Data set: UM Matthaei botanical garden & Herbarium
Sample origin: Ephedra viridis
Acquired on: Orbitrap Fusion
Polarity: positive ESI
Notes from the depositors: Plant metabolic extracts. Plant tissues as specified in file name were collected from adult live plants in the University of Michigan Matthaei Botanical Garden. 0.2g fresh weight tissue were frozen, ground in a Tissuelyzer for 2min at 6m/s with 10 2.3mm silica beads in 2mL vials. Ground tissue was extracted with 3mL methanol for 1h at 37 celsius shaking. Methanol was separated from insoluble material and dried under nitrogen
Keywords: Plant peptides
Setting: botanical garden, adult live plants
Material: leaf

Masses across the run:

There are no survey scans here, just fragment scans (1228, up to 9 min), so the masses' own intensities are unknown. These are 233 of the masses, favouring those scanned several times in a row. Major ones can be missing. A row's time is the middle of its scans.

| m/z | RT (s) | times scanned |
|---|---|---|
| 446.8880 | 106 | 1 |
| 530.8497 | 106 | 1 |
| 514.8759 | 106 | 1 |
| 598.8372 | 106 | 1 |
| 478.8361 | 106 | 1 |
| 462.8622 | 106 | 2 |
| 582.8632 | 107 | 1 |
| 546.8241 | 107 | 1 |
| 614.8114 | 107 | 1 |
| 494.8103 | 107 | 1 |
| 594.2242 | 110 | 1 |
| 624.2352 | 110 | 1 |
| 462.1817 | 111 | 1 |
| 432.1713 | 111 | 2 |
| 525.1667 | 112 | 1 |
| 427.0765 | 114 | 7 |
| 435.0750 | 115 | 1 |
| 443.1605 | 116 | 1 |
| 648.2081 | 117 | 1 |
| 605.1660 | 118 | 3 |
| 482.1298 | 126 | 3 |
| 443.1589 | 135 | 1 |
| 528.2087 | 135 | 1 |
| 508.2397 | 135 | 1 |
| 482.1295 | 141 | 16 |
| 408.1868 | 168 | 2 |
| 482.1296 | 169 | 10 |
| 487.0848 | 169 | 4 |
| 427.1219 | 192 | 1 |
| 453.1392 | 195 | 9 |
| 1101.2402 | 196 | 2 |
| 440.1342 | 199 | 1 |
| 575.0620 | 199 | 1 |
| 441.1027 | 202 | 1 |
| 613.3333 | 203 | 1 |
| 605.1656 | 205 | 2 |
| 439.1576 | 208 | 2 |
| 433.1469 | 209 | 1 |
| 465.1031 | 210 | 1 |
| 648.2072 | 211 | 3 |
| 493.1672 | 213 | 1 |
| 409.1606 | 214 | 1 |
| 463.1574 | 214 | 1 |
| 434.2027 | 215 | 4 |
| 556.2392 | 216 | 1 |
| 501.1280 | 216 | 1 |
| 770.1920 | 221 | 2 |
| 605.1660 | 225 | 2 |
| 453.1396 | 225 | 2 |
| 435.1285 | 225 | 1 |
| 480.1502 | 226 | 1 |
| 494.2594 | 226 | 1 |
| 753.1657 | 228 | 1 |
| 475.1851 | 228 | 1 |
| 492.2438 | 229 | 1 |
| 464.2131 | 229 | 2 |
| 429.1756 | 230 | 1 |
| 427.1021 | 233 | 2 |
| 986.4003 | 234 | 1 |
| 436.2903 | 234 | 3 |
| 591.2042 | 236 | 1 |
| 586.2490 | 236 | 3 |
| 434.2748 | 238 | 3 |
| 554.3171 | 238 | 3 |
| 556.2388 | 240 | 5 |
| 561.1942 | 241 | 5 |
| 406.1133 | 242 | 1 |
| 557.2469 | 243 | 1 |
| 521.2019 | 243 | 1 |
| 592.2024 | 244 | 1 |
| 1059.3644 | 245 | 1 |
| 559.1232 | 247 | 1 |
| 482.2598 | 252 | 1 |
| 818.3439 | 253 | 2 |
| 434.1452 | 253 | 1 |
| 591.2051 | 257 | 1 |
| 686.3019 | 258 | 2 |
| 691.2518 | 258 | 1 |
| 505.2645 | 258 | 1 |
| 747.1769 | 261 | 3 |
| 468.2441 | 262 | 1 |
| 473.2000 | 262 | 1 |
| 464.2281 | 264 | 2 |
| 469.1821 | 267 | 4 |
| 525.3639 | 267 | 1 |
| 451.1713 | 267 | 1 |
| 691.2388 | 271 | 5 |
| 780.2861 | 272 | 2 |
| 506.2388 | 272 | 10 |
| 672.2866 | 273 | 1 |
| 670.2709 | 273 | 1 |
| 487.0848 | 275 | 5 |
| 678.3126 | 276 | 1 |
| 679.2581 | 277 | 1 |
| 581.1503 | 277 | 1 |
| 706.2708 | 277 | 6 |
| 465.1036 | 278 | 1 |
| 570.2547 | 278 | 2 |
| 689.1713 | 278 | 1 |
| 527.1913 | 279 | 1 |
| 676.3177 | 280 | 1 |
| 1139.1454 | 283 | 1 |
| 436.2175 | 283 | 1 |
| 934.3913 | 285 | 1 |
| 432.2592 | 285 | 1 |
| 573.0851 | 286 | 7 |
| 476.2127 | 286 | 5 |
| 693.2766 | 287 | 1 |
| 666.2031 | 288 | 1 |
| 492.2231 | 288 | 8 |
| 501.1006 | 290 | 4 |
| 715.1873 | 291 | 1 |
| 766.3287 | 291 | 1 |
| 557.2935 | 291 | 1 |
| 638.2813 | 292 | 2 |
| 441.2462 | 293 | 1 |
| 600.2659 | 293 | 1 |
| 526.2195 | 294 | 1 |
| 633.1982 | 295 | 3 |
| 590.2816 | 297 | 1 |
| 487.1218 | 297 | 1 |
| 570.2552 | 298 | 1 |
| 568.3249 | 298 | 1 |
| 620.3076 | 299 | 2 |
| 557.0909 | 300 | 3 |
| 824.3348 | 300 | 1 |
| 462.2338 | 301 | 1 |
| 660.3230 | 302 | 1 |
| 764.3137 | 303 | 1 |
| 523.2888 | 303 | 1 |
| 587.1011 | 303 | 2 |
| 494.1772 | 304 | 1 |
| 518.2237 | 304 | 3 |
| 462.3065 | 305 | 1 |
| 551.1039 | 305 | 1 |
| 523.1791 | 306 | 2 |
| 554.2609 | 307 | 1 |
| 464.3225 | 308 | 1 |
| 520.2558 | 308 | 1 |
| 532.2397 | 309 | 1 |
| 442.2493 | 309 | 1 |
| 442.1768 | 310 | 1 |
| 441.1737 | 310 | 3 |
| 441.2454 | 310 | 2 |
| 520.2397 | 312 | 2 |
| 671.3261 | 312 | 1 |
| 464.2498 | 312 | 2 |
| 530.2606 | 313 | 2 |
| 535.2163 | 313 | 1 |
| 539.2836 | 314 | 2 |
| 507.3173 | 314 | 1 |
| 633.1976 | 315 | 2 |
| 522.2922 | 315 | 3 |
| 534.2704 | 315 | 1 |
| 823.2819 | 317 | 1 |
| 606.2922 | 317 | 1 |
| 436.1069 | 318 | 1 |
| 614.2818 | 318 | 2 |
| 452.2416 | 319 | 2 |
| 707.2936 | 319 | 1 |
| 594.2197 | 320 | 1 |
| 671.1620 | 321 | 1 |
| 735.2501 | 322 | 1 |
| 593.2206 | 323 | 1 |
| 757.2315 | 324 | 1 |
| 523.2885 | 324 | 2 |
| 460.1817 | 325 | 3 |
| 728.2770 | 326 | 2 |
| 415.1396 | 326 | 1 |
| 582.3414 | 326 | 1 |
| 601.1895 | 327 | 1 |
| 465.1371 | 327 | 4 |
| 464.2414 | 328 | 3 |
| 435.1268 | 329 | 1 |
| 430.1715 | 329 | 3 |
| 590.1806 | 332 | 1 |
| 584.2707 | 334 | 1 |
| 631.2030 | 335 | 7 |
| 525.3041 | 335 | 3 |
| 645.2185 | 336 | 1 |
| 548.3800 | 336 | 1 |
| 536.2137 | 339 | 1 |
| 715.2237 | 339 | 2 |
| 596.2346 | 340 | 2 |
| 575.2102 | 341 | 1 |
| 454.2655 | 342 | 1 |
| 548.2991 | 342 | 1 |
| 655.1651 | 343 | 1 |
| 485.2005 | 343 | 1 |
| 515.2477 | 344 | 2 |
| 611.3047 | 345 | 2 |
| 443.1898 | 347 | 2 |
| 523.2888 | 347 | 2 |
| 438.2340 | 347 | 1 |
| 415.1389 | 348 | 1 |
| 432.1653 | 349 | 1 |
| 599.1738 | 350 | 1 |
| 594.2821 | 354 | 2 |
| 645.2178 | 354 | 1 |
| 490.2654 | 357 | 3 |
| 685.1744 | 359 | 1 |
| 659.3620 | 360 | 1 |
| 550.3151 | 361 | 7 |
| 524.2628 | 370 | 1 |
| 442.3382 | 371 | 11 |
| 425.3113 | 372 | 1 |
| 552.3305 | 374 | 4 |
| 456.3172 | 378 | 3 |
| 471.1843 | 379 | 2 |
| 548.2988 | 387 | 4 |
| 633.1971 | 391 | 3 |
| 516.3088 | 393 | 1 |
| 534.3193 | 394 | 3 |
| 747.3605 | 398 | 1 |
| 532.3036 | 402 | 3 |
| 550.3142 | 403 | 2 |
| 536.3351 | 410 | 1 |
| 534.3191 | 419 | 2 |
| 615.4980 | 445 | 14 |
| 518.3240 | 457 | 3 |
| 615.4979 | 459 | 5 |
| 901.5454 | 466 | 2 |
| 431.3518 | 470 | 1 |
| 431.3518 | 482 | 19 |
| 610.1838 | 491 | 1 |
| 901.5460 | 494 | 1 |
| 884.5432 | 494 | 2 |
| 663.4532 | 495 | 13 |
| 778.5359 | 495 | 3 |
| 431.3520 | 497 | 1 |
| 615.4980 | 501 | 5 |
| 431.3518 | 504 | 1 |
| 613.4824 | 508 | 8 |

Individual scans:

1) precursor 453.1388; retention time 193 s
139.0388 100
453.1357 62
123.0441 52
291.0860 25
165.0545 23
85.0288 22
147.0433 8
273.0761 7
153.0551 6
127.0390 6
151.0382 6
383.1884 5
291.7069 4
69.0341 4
Tentative: Catechin 3-O-glucose (C21H24O11, [M+H]+), OCC1OC(OC2Cc3c(O)cc(O)cc3OC2c2ccc(O)c(O)c2)C(O)C(O)C1O, or a close isomer.
Fragment ions: 85.0288 = C4H5O2+ | 123.0441 = C7H7O2+ | 127.0390 = C6H7O3+ | 139.0388 = C7H7O3+ | 147.0433 = C9H7O2+ | 151.0382 = C8H7O3+ | 153.0551 = C8H9O3+ | 165.0545 = C9H9O3+ | 273.0761 = C15H13O5+ | 291.0860 = C15H15O6+ | 453.1357 = precursor

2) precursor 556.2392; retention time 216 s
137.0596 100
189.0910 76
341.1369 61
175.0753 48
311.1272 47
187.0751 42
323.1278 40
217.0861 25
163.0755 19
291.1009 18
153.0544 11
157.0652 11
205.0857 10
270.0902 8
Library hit: COc1cc(C(O)C2COC(c3ccc(OC4OC(CO)C(O)C(O)C4O)c(OC)c3)C2CO)ccc1O; C26H34O12; [M+NH4]+. Stereochemistry is not determined.
Fragment ions: 137.0596 = C8H9O2+ | 153.0544 = C8H9O3+ | 157.0652 = C11H9O+ | 163.0755 = C10H11O2+ | 175.0753 = C11H11O2+ | 187.0751 = C12H11O2+ | 189.0910 = C12H13O2+ | 205.0857 = C12H13O3+ | 217.0861 = C13H13O3+ | 270.0902 = C19H12NO+ | 291.1009 = C19H15O3+

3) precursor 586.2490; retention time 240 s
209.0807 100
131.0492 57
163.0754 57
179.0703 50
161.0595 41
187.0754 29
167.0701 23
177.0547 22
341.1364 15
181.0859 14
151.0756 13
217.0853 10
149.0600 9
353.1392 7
[M+NH4]+ of C27H36O13; a weak lead is COc1cc(C=CCO)ccc1OC(CO)C(OC1OC(CO)C(O)C(O)C1O)c1cc(OC)c(O)c(OC)c1 or something close to it. (p = 0.52).
Structure candidates for C27H36O13 [M+NH4]+, most likely first: COc1cc(C=CCO)ccc1OC(CO)C(OC1OC(CO)C(O)C(O)C1O)c1cc(OC)c(O)c(OC)c1 (15%) | COc1cc(C=CCO)ccc1OC(CO)C(O)c1cc(OC)c(OC2OC(CO)C(O)C(O)C2O)c(OC)c1 (7%) | Guaiacylglycerol beta-sinapyl ether 7-O-glucoside, COc1cc(C(OC2OC(CO)C(O)C(O)C2O)C(CO)Oc2c(OC)cc(C=CCO)cc2OC)ccc1O (4%) | Citrusin B, COc1cc(C(O)C(CO)Oc2c(OC)cc(C=CCO)cc2OC)ccc1OC1OC(CO)C(O)C(O)C1O (3%) | not listed (71%)
Fragment ions: 131.0492 = C9H7O+ | 149.0600 = C9H9O2+ | 151.0756 = C9H11O2+ | 161.0595 = C10H9O2+ | 163.0754 = C10H11O2+ | 167.0701 = C9H11O3+ | 177.0547 = C10H9O3+ | 179.0703 = C10H11O3+ | 181.0859 = C10H13O3+ | 187.0754 = C12H11O2+ | 209.0807 = C11H13O4+ | 217.0853 = C13H13O3+

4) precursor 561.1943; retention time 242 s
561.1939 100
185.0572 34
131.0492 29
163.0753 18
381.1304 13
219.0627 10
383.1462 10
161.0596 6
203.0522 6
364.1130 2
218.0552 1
[M+Na]+ of C26H34O12; a weak lead is COc1cc(C(O)C(CO)Oc2ccc(C=CCOC3OC(CO)C(O)C(O)C3O)cc2OC)ccc1O or something close to it. (p = 0.51).
Structure candidates for C26H34O12 [M+Na]+, most likely first: COc1cc(C(O)C(CO)Oc2ccc(C=CCOC3OC(CO)C(O)C(O)C3O)cc2OC)ccc1O (14%) | COc1cc(C(OC2OC(CO)C(O)C(O)C2O)C(CO)Oc2ccc(C=CCO)cc2OC)ccc1O (5%) | not listed (81%)
Fragment ions: 131.0492 = C9H7O+ | 161.0596 = C10H9O2+ | 163.0753 = C10H11O2+ | 185.0572 = C10H10NaO2+ | 203.0522 = C6H12NaO6+ | 219.0627 = C10H12NaO4+ | 381.1304 = C20H22NaO6+ | 383.1462 = C20H24NaO6+ | 561.1939 = precursor

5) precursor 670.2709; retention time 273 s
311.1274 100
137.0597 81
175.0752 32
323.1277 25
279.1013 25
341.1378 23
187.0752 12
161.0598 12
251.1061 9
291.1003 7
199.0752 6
[M+NH4]+ of C31H40O15; a weak lead is COc1cc(C2Oc3c(OC)cc(C=CCOC4OC(CO)C(O)C(O)C4OC4OCC(O)(CO)C4O)cc3C2CO)ccc1O or something close to it. (p = 0.52). Likely class: 2-arylbenzofuran flavonoids.
Fragment ions: 137.0597 = C8H9O2+ | 161.0598 = C10H9O2+ | 175.0752 = C11H11O2+ | 187.0752 = C12H11O2+ | 199.0752 = C13H11O2+ | 251.1061 = C17H15O2+ | 279.1013 = C18H15O3+ | 291.1003 = C19H15O3+ | 311.1274 = C19H19O4+ | 323.1277 = C20H19O4+ | 341.1378 = C20H21O5+

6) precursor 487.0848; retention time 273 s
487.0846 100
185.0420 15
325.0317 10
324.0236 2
[M+Na]+ of C21H20O12; a weak lead is Hyperoside, O=c1c(OC2OC(CO)C(O)C(O)C2O)c(-c2ccc(O)c(O)c2)oc2cc(O)cc(O)c12 or something close to it. (p = 0.65).
Fragment ions: 185.0420 = C6H10NaO5+ | 324.0236 = C15H9NaO7+• | 325.0317 = C15H10NaO7+ | 487.0846 = precursor

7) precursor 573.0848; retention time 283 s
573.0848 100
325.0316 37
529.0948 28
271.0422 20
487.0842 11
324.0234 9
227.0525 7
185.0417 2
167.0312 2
C24H22O15, [M+Na]+: Quercetin 3-O-malonylglucoside or an isomer (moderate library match). O=C(O)CC(=O)OCC1OC(Oc2c(-c3ccc(O)c(O)c3)oc3cc(O)cc(O)c3c2=O)C(O)C(O)C1O.
Fragment ions: 167.0312 = C6H8NaO4+ | 185.0417 = C6H10NaO5+ | 227.0525 = C8H12NaO6+ | 271.0422 = C9H12NaO8+ | 324.0234 = C15H9NaO7+• | 325.0316 = C15H10NaO7+ | 487.0842 = C21H20NaO12+ loss of C3H2O3 | 529.0948 = C23H22NaO13+ loss of CO2 | 573.0848 = precursor

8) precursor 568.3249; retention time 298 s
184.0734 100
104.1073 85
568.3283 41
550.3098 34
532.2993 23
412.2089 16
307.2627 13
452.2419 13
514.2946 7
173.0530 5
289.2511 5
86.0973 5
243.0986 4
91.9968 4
Tentatively the lipid PC 18:1;O2 (C26H50NO10P, [M+H]+). (p = 0.78).
Fragment ions: 86.0973 = C5H12N+ | 104.1073 = C5H14NO+ | 184.0734 = C5H15NO4P+ | 243.0986 = C8H20O6P+ | 307.2627 = C20H35O2+ | 412.2089 = C17H35NO8P+ | 452.2419 = C20H39NO8P+ | 514.2946 = C26H45NO7P+ loss of 3 H2O | 568.3283 = precursor

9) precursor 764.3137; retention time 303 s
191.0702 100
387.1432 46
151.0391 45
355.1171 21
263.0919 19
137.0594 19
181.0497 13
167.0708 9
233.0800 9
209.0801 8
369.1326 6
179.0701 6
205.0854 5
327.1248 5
[M+NH4]+ of C37H46O16; a weak lead is COc1cc(C2OC(c3cc(OC)c(OC(CO)C(O)c4ccc(OC5OC(CO)C(O)C(O)C5O)c(OC)c4)c(OC)c3)C3COCC23)ccc1O or something close to it. (p = 0.52).
Fragment ions: 137.0594 = C8H9O2+ | 151.0391 = C8H7O3+ | 167.0708 = C9H11O3+ | 179.0701 = C10H11O3+ | 181.0497 = C9H9O4+ | 191.0702 = C11H11O3+ | 205.0854 = C12H13O3+ | 209.0801 = C11H13O4+ | 233.0800 = C13H13O4+ | 263.0919 = C14H15O5+ | 327.1248 = C19H19O5+ | 355.1171 = C20H19O6+ | 369.1326 = C21H21O6+ | 387.1432 = C21H23O7+

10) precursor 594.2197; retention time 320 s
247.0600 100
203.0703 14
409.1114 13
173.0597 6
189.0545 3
[M+NH4]+ of C28H32O13; probably beta-Peltatin-5-o-glucopyranoside, COc1cc(C2c3cc4c(c(OC5OC(CO)C(O)C(O)C5O)c3CC3COC(=O)C32)OCO4)cc(OC)c1OC or a near isomer. (p = 0.70). Likely class: Lignan glycosides.
Fragment ions: 173.0597 = C11H9O2+ | 203.0703 = C12H11O3+ | 247.0600 = C13H11O5+ | 409.1114 = C19H21O10+

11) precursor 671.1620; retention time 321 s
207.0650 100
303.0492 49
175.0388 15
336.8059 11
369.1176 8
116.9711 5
[M+H]+ of C32H30O16; a weak lead is COc1cc(C=CC(=O)OCC2OC(Oc3c(-c4ccc(O)c(O)c4)oc4cc(O)cc(O)c4c3=O)C(O)C(O)C2O)cc(OC)c1O or something close to it. (p = 0.52). Likely class: Flavonoids.
Structure candidates for C32H30O16 [M+H]+, most likely first: COc1cc(C=CC(=O)OCC2OC(Oc3c(-c4ccc(O)c(O)c4)oc4cc(O)cc(O)c4c3=O)C(O)C(O)C2O)cc(OC)c1O (28%) | COc1cc(C=CC(=O)OCC2OC(Oc3cc(O)c4c(=O)c(O)c(-c5ccc(O)c(O)c5)oc4c3)C(O)C(O)C2O)cc(OC)c1O (in silico) (7%) | COc1cc(C=CC(=O)OCC2OC(Oc3cc4oc(-c5ccc(O)c(O)c5)cc(=O)c4c(O)c3O)C(O)C(O)C2O)cc(OC)c1O (in silico) (4%) | not listed (61%)
Fragment ions: 175.0388 = C10H7O3+ | 207.0650 = C11H11O4+ | 303.0492 = C15H11O7+ | 369.1176 = C17H21O9+

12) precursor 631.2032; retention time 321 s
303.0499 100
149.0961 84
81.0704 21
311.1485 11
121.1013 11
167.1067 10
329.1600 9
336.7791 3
[M+H]+ of C31H34O14; a weak lead is Cypellogin A, CC(C)(O)C1CC=C(C(=O)OCC2OC(Oc3c(-c4ccc(O)c(O)c4)oc4cc(O)cc(O)c4c3=O)C(O)C(O)C2O)CC1 or something close to it. (p = 0.52). Likely class: Flavonoids.
Structure candidates for C31H34O14 [M+H]+, most likely first: Cypellogin A, CC(C)(O)C1CC=C(C(=O)OCC2OC(Oc3c(-c4ccc(O)c(O)c4)oc4cc(O)cc(O)c4c3=O)C(O)C(O)C2O)CC1 (27%) | CC(C)(O)C1CC=C(C(=O)OCC2OC(Oc3ccc(-c4oc5cc(O)cc(O)c5c(=O)c4O)cc3O)C(O)C(O)C2O)CC1 (10%) | not listed (63%)
Fragment ions: 81.0704 = C6H9+ | 121.1013 = C9H13+ | 149.0961 = C10H13O+ | 167.1067 = C10H15O2+ | 303.0499 = C15H11O7+ | 311.1485 = C16H23O6+ | 329.1600 = C16H25O7+

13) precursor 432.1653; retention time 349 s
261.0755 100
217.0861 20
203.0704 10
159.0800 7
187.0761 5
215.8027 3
[M+NH4]+ of C22H22O8; best candidate, uncertain: COc1cc(C2c3cc4c(c(OC)c3CC3COC(=O)C32)OCO4)cc(OC)c1O. (p = 0.53).
Structure candidates for C22H22O8 [M+NH4]+, most likely first: COc1cc(C2c3cc4c(c(OC)c3CC3COC(=O)C32)OCO4)cc(OC)c1O (53%) | COc1cc(C2c3c(cc4c(c3OC)OCO4)CC3COC(=O)C32)cc(OC)c1O (in silico) (6%) | COc1cc(C2c3cc4c(cc3C(OC)C3COC(=O)C23)OCO4)cc(OC)c1O (5%) | not listed (36%)
Fragment ions: 159.0800 = C11H11O+ | 187.0761 = C12H11O2+ | 203.0704 = C12H11O3+ | 217.0861 = C13H13O3+ | 261.0755 = C14H13O5+

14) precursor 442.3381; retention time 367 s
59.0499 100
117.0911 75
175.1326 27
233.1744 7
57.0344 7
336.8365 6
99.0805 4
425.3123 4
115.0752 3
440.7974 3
[M+NH4]+ of C21H44O8, probably PPG (7), CC(O)COC(C)COC(C)COC(C)COC(C)COC(C)COC(C)CO. (p = 0.86).
Structure candidates for C21H44O8 [M+NH4]+, most likely first: PPG (7), CC(O)COC(C)COC(C)COC(C)COC(C)COC(C)COC(C)CO (86%) | CC(O)COCC(C)OCC(C)OCC(C)OCC(C)OCC(C)OCC(C)O (3%) | not listed (11%)
Fragment ions: 57.0344 = C3H5O+ | 59.0499 = C3H7O+ | 99.0805 = C6H11O+ | 117.0911 = C6H13O2+ | 175.1326 = C9H19O3+ | 233.1744 = C12H25O4+ | 425.3123 = C21H45O8+ loss of NH3

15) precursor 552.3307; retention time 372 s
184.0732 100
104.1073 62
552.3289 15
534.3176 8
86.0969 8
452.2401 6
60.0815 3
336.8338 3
Tentatively the lipid LPC 18:2;O2 (C26H50NO9P, [M+H]+). (p = 0.91).
Fragment ions: 86.0969 = C5H12N+ | 104.1073 = C5H14NO+ | 184.0732 = C5H15NO4P+ | 452.2401 = C20H39NO8P+ | 534.3176 = C26H49NO8P+ loss of H2O | 552.3289 = precursor

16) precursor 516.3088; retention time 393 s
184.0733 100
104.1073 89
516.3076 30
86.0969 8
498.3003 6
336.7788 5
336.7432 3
LPC 18:4, C26H46NO7P, [M+H]+; lysophosphatidylcholine by its class-specific fragments. The chain is known only by its carbons and double bonds.
Fragment ions: 86.0969 = C5H12N+ | 104.1073 = C5H14NO+ | 184.0733 = C5H15NO4P+ | 498.3003 = C26H45NO6P+ loss of H2O | 516.3076 = precursor

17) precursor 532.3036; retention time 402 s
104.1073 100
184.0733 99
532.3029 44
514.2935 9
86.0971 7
Probably PC 18:3, C26H46NO8P, as [M+H]+. (p = 0.74).
Fragment ions: 86.0971 = C5H12N+ | 104.1073 = C5H14NO+ | 184.0733 = C5H15NO4P+ | 514.2935 = C26H45NO7P+ loss of H2O | 532.3029 = precursor

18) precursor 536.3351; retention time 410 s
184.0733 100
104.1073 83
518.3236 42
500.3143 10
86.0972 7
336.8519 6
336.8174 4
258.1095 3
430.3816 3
Tentatively the lipid LPC 18:2;O (C26H50NO8P, [M+H]+). (p = 0.94).
Fragment ions: 86.0972 = C5H12N+ | 104.1073 = C5H14NO+ | 184.0733 = C5H15NO4P+ | 500.3143 = C26H47NO6P+ loss of 2 H2O | 518.3236 = C26H49NO7P+ loss of H2O

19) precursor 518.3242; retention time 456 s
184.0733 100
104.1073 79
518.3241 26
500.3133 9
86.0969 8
Lipid: LPC 18:3 (C26H48NO7P, [M+H]+).
Fragment ions: 86.0969 = C5H12N+ | 104.1073 = C5H14NO+ | 184.0733 = C5H15NO4P+ | 500.3133 = C26H47NO6P+ loss of H2O | 518.3241 = precursor

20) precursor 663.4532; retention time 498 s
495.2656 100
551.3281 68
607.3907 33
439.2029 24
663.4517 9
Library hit: Tris(2,4-di-tert-butylphenyl)phosphate; C42H63O4P; [M+H]+; CC(C)(C)c1ccc(OP(=O)(Oc2ccc(C(C)(C)C)cc2C(C)(C)C)Oc2ccc(C(C)(C)C)cc2C(C)(C)C)c(C(C)(C)C)c1.
Fragment ions: 439.2029 = C26H32O4P+ | 495.2656 = C30H40O4P+ | 551.3281 = C34H48O4P+ | 607.3907 = C38H56O4P+ loss of C4H8 | 663.4517 = precursor

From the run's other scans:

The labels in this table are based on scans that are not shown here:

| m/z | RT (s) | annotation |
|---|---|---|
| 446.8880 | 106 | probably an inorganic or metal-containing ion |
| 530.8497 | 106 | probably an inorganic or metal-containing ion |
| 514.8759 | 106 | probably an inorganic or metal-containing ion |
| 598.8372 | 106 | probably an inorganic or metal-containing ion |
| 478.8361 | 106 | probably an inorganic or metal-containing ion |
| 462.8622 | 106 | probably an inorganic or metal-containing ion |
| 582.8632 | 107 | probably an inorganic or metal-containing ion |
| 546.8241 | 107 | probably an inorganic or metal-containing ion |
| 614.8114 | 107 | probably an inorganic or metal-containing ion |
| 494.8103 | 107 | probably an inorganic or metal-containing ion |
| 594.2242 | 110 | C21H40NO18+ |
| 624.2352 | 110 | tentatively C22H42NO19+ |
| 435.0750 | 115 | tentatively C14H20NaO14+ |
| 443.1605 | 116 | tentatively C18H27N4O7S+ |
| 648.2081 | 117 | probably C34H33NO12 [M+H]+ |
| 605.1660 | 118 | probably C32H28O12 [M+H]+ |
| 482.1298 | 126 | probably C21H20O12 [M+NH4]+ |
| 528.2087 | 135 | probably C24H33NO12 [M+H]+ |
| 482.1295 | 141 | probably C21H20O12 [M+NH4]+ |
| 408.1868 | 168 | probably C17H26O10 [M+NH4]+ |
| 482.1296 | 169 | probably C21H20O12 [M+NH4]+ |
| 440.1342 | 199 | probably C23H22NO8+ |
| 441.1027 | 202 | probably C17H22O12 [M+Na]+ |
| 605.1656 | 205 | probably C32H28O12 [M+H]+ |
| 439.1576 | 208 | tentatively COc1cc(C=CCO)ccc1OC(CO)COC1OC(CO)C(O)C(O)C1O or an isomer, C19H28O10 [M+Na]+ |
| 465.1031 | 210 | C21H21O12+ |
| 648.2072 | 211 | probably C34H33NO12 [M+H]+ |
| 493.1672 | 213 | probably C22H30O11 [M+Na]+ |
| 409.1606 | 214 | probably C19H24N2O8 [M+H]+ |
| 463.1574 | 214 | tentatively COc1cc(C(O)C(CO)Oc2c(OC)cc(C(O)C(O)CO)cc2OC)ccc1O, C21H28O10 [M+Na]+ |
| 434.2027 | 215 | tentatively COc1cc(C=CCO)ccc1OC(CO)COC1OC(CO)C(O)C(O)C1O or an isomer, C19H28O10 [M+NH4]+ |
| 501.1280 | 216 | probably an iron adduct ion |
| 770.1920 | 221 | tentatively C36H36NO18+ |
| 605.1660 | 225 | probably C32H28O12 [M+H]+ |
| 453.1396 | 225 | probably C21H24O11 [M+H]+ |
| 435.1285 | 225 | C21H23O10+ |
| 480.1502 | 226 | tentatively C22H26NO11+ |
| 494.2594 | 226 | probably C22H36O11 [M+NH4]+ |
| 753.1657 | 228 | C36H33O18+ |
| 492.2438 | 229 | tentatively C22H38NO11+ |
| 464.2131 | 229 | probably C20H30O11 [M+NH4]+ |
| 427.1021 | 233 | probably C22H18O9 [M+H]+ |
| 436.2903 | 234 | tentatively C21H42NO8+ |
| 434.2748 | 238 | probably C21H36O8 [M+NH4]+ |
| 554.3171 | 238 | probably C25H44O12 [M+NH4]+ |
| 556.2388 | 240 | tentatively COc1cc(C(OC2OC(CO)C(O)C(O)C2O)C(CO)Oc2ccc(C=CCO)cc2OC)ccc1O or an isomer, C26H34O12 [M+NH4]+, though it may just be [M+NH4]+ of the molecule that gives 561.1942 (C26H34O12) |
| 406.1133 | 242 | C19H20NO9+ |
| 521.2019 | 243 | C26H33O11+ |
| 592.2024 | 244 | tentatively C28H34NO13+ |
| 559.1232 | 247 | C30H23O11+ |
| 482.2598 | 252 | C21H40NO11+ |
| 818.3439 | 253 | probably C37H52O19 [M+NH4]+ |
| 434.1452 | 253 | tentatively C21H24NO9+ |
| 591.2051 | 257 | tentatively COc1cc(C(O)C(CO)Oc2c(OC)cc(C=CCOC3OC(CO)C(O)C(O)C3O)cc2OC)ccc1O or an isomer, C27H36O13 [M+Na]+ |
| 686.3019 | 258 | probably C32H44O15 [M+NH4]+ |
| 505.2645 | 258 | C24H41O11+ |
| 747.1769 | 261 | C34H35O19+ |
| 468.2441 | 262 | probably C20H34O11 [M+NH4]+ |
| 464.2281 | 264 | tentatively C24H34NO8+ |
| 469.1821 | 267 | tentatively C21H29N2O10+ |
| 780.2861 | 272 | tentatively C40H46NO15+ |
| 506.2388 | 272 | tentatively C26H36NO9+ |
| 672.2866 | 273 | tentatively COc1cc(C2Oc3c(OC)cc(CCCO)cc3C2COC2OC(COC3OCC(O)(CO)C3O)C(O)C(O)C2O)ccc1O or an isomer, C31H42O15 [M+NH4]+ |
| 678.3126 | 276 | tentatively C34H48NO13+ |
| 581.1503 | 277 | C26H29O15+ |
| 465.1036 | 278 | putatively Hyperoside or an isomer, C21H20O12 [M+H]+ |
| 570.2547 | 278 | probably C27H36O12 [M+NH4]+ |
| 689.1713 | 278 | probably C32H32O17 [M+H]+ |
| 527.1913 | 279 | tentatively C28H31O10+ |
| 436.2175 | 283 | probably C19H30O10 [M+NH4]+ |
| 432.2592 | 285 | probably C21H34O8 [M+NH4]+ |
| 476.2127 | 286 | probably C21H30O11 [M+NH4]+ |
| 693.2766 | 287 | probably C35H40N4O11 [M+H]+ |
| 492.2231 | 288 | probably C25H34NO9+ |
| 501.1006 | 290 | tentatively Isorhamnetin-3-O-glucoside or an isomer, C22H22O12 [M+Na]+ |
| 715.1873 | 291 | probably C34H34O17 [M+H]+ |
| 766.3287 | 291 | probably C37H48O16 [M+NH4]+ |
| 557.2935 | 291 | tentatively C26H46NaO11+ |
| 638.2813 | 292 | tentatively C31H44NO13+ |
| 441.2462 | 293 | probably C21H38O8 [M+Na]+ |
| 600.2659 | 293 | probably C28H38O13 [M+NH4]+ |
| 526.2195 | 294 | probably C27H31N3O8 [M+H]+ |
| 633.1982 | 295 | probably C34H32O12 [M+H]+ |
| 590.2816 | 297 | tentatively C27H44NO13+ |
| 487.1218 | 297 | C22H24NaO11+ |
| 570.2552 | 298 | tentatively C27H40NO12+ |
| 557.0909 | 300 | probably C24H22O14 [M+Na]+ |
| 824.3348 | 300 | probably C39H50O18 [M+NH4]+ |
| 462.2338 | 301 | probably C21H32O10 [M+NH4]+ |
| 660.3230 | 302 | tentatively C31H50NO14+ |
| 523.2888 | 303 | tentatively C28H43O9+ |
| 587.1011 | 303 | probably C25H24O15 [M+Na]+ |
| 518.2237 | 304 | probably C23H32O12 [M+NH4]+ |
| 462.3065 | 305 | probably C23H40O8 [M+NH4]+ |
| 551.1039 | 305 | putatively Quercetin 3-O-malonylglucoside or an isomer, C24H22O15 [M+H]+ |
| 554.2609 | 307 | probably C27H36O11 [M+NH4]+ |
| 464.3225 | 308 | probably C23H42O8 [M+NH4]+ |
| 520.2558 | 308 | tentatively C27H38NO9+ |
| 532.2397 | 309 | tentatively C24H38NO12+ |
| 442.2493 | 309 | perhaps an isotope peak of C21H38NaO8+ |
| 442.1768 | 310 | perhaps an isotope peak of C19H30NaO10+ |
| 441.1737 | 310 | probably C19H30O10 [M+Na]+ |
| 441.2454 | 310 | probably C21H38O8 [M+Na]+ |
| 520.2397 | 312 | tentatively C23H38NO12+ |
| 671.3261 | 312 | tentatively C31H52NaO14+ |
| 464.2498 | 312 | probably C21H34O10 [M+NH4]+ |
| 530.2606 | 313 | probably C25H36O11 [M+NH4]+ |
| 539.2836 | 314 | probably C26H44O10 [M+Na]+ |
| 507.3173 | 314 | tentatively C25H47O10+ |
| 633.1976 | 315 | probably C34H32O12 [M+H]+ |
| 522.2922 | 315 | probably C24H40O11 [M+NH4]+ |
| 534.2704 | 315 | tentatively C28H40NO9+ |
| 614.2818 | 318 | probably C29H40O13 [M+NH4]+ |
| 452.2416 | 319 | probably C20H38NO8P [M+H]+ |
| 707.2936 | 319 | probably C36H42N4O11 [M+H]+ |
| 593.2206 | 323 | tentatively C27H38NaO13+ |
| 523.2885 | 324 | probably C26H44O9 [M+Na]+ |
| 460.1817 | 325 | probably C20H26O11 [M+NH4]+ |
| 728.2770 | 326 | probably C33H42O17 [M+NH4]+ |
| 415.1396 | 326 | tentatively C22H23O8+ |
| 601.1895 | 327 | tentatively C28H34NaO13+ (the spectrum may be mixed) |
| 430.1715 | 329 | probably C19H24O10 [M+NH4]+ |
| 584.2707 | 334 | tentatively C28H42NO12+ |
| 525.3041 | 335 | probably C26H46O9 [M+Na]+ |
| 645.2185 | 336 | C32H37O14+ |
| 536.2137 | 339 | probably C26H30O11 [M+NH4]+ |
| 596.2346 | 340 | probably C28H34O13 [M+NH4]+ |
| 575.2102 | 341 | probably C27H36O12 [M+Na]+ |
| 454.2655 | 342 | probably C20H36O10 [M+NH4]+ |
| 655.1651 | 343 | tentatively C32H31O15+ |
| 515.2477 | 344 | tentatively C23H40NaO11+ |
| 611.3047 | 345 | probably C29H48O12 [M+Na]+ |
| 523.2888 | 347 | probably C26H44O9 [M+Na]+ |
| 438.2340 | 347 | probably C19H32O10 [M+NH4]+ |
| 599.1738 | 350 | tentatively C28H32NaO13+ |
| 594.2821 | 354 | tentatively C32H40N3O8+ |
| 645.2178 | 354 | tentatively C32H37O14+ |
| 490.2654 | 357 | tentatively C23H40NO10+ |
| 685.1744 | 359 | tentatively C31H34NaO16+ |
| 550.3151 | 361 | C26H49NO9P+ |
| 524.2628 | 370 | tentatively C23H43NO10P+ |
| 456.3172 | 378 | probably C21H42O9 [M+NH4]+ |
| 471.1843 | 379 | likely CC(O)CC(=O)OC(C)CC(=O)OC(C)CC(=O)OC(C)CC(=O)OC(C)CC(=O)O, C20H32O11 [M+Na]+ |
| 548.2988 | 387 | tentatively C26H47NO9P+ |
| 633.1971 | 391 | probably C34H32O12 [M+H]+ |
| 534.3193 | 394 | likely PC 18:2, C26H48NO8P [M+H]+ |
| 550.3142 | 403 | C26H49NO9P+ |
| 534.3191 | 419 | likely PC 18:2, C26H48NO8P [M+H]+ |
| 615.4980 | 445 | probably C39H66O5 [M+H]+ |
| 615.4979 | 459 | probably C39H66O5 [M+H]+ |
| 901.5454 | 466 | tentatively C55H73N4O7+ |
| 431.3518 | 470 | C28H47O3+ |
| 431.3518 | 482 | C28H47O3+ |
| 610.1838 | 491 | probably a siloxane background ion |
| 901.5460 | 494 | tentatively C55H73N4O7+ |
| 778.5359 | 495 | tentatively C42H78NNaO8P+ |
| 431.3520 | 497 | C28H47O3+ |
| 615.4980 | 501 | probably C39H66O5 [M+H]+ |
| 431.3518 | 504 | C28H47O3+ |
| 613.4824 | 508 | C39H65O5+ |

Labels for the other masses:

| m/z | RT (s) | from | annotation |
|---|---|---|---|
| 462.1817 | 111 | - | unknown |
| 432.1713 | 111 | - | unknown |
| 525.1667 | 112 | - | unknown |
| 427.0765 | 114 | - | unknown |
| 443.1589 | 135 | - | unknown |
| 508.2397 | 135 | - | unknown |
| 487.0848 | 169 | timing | probably [M+Na]+ of the molecule that gives 482.1296 (C21H20O12) |
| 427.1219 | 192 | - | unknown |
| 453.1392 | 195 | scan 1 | tentatively Catechin 3-O-glucose or an isomer, C21H24O11 [M+H]+ |
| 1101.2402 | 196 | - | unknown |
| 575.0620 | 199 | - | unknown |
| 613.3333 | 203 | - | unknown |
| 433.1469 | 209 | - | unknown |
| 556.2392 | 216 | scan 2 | putatively COc1cc(C(O)C2COC(c3ccc(OC4OC(CO)C(O)C(O)C4O)c(OC)c3)C2CO)ccc1O or an isomer, C26H34O12 [M+NH4]+ |
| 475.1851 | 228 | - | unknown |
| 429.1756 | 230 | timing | probably [M+H-H2O]+ of the molecule that gives 464.2131 (C20H30O11) |
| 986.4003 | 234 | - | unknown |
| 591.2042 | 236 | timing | probably [M+Na]+ of the molecule that gives 586.2490 (C27H36O13) |
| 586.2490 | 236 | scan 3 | tentatively COc1cc(C=CCO)ccc1OC(CO)C(OC1OC(CO)C(O)C(O)C1O)c1cc(OC)c(O)c(OC)c1 or an isomer, C27H36O13 [M+NH4]+ |
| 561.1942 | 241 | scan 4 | tentatively COc1cc(C(O)C(CO)Oc2ccc(C=CCOC3OC(CO)C(O)C(O)C3O)cc2OC)ccc1O or an isomer, C26H34O12 [M+Na]+ |
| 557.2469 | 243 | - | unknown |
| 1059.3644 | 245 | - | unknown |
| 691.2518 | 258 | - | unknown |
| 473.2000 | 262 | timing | probably [M+Na]+ of the molecule that gives 468.2441 (C20H34O11) |
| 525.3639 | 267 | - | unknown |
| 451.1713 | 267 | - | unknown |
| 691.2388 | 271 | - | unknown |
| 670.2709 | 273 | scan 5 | tentatively COc1cc(C2Oc3c(OC)cc(C=CCOC4OC(CO)C(O)C(O)C4OC4OCC(O)(CO)C4O)cc3C2CO)ccc1O or an isomer, C31H40O15 [M+NH4]+ |
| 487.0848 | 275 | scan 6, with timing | probably [M+Na]+ of the molecule that gives 465.1036 (putatively Hyperoside or an isomer) |
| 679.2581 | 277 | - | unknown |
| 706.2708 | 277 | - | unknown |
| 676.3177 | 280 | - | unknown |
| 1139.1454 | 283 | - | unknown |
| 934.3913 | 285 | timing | probably [2M+NH4]+ of the molecule that gives 476.2127 (C21H30O11) |
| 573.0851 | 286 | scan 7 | tentatively Quercetin 3-O-malonylglucoside or an isomer, C24H22O15 [M+Na]+ |
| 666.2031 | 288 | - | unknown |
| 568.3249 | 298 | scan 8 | tentatively PC 18:1;O2, C26H50NO10P [M+H]+ |
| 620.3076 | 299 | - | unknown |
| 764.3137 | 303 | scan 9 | tentatively COc1cc(C2OC(c3cc(OC)c(OC(CO)C(O)c4ccc(OC5OC(CO)C(O)C(O)C5O)c(OC)c4)c(OC)c3)C3COCC23)ccc1O or an isomer, C37H46O16 [M+NH4]+ |
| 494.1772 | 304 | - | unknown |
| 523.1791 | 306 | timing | probably [M+Na]+ of the molecule that gives 518.2237 (C23H32O12) |
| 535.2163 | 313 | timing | probably [M+Na]+ of the molecule that gives 530.2606 (C25H36O11) |
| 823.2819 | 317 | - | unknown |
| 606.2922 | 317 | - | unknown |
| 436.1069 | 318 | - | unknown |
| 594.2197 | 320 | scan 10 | likely beta-Peltatin-5-o-glucopyranoside or an isomer, C28H32O13 [M+NH4]+ |
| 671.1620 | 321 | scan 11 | tentatively COc1cc(C=CC(=O)OCC2OC(Oc3c(-c4ccc(O)c(O)c4)oc4cc(O)cc(O)c4c3=O)C(O)C(O)C2O)cc(OC)c1O or an isomer, C32H30O16 [M+H]+ |
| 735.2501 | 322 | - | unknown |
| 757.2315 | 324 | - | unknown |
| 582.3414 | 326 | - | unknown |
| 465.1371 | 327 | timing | probably [M+Na]+ of the molecule that gives 460.1817 (C20H26O11) |
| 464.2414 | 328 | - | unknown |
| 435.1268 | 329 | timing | probably [M+Na]+ of the molecule that gives 430.1715 (C19H24O10) |
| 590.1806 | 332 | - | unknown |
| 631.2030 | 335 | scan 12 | tentatively Cypellogin A or an isomer, C31H34O14 [M+H]+ |
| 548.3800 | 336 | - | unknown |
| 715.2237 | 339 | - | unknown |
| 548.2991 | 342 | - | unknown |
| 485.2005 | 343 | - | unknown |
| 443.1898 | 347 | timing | probably [M+Na]+ of the molecule that gives 438.2340 (C19H32O10) |
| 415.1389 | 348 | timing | probably [M+H]+ of the molecule that gives 432.1653 (C22H22O8) |
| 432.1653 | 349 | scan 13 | tentatively COc1cc(C2c3cc4c(c(OC)c3CC3COC(=O)C32)OCO4)cc(OC)c1O, C22H22O8 [M+NH4]+ |
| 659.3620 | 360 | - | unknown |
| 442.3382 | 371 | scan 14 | likely PPG (7), C21H44O8 [M+NH4]+, usually a lab contaminant |
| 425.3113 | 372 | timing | probably [M+H]+ of the molecule that gives 442.3382 (likely PPG (7)), usually a lab contaminant |
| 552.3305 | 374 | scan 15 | tentatively LPC 18:2;O2, C26H50NO9P [M+H]+ |
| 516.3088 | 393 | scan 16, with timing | LPC 18:4, C26H46NO7P [M+H]+, though it may just be [M+H-H2O]+ of the molecule that gives 534.3193 (likely PC 18:2) |
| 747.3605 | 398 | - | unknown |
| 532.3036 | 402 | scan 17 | likely PC 18:3, C26H46NO8P [M+H]+ |
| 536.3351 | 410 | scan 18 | tentatively LPC 18:2;O, C26H50NO8P [M+H]+ |
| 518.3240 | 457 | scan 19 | LPC 18:3, C26H48NO7P [M+H]+ |
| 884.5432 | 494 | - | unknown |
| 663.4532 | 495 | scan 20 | putatively Tris(2,4-di-tert-butylphenyl)phosphate, C42H63O4P [M+H]+, usually a lab contaminant |

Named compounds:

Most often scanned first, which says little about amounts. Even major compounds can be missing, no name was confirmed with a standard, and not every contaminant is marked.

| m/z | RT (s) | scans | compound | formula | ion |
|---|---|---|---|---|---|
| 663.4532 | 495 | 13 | putatively Tris(2,4-di-tert-butylphenyl)phosphate, usually a lab contaminant | C42H63O4P | [M+H]+ |
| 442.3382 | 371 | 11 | likely PPG (7), usually a lab contaminant | C21H44O8 | [M+NH4]+ |
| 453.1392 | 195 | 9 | tentatively Catechin 3-O-glucose or an isomer | C21H24O11 | [M+H]+ |
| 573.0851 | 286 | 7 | tentatively Quercetin 3-O-malonylglucoside or an isomer | C24H22O15 | [M+Na]+ |
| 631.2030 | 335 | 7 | tentatively Cypellogin A or an isomer | C31H34O14 | [M+H]+ |
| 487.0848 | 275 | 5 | putatively Hyperoside or an isomer | C21H20O12 | probably [M+Na]+ |
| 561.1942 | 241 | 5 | tentatively COc1cc(C(O)C(CO)Oc2ccc(C=CCOC3OC(CO)C(O)C(O)C3O)cc2OC)ccc1O or an isomer | C26H34O12 | [M+Na]+ |
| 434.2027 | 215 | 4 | tentatively COc1cc(C=CCO)ccc1OC(CO)COC1OC(CO)C(O)C(O)C1O or an isomer | C19H28O10 | [M+NH4]+ |
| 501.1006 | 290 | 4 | tentatively Isorhamnetin-3-O-glucoside or an isomer | C22H22O12 | [M+Na]+ |
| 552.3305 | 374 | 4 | tentatively LPC 18:2;O2 | C26H50NO9P | [M+H]+ |
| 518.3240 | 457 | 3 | LPC 18:3 | C26H48NO7P | [M+H]+ |
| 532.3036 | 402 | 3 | likely PC 18:3 | C26H46NO8P | [M+H]+ |
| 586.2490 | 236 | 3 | tentatively COc1cc(C=CCO)ccc1OC(CO)C(OC1OC(CO)C(O)C(O)C1O)c1cc(OC)c(O)c(OC)c1 or an isomer | C27H36O13 | [M+NH4]+ |
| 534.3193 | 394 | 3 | likely PC 18:2 | C26H48NO8P | [M+H]+ |
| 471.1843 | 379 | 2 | likely CC(O)CC(=O)OC(C)CC(=O)OC(C)CC(=O)OC(C)CC(=O)OC(C)CC(=O)O | C20H32O11 | [M+Na]+ |
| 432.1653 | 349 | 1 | tentatively COc1cc(C2c3cc4c(c(OC)c3CC3COC(=O)C32)OCO4)cc(OC)c1O | C22H22O8 | [M+NH4]+ |
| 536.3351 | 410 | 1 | tentatively LPC 18:2;O | C26H50NO8P | [M+H]+ |
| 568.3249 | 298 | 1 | tentatively PC 18:1;O2 | C26H50NO10P | [M+H]+ |
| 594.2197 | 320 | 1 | likely beta-Peltatin-5-o-glucopyranoside or an isomer | C28H32O13 | [M+NH4]+ |
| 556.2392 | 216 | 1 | putatively COc1cc(C(O)C2COC(c3ccc(OC4OC(CO)C(O)C(O)C4O)c(OC)c3)C2CO)ccc1O or an isomer | C26H34O12 | [M+NH4]+ |
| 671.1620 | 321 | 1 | tentatively COc1cc(C=CC(=O)OCC2OC(Oc3c(-c4ccc(O)c(O)c4)oc4cc(O)cc(O)c4c3=O)C(O)C(O)C2O)cc(OC)c1O or an isomer | C32H30O16 | [M+H]+ |
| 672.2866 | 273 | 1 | tentatively COc1cc(C2Oc3c(OC)cc(CCCO)cc3C2COC2OC(COC3OCC(O)(CO)C3O)C(O)C(O)C2O)ccc1O or an isomer | C31H42O15 | [M+NH4]+ |
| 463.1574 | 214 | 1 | tentatively COc1cc(C(O)C(CO)Oc2c(OC)cc(C(O)C(O)CO)cc2OC)ccc1O | C21H28O10 | [M+Na]+ |
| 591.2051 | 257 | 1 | tentatively COc1cc(C(O)C(CO)Oc2c(OC)cc(C=CCOC3OC(CO)C(O)C(O)C3O)cc2OC)ccc1O or an isomer | C27H36O13 | [M+Na]+ |
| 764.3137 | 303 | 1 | tentatively COc1cc(C2OC(c3cc(OC)c(OC(CO)C(O)c4ccc(OC5OC(CO)C(O)C(O)C5O)c(OC)c4)c(OC)c3)C3COCC23)ccc1O or an isomer | C37H46O16 | [M+NH4]+ |
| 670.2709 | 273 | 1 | tentatively COc1cc(C2Oc3c(OC)cc(C=CCOC4OC(CO)C(O)C(O)C4OC4OCC(O)(CO)C4O)cc3C2CO)ccc1O or an isomer | C31H40O15 | [M+NH4]+ |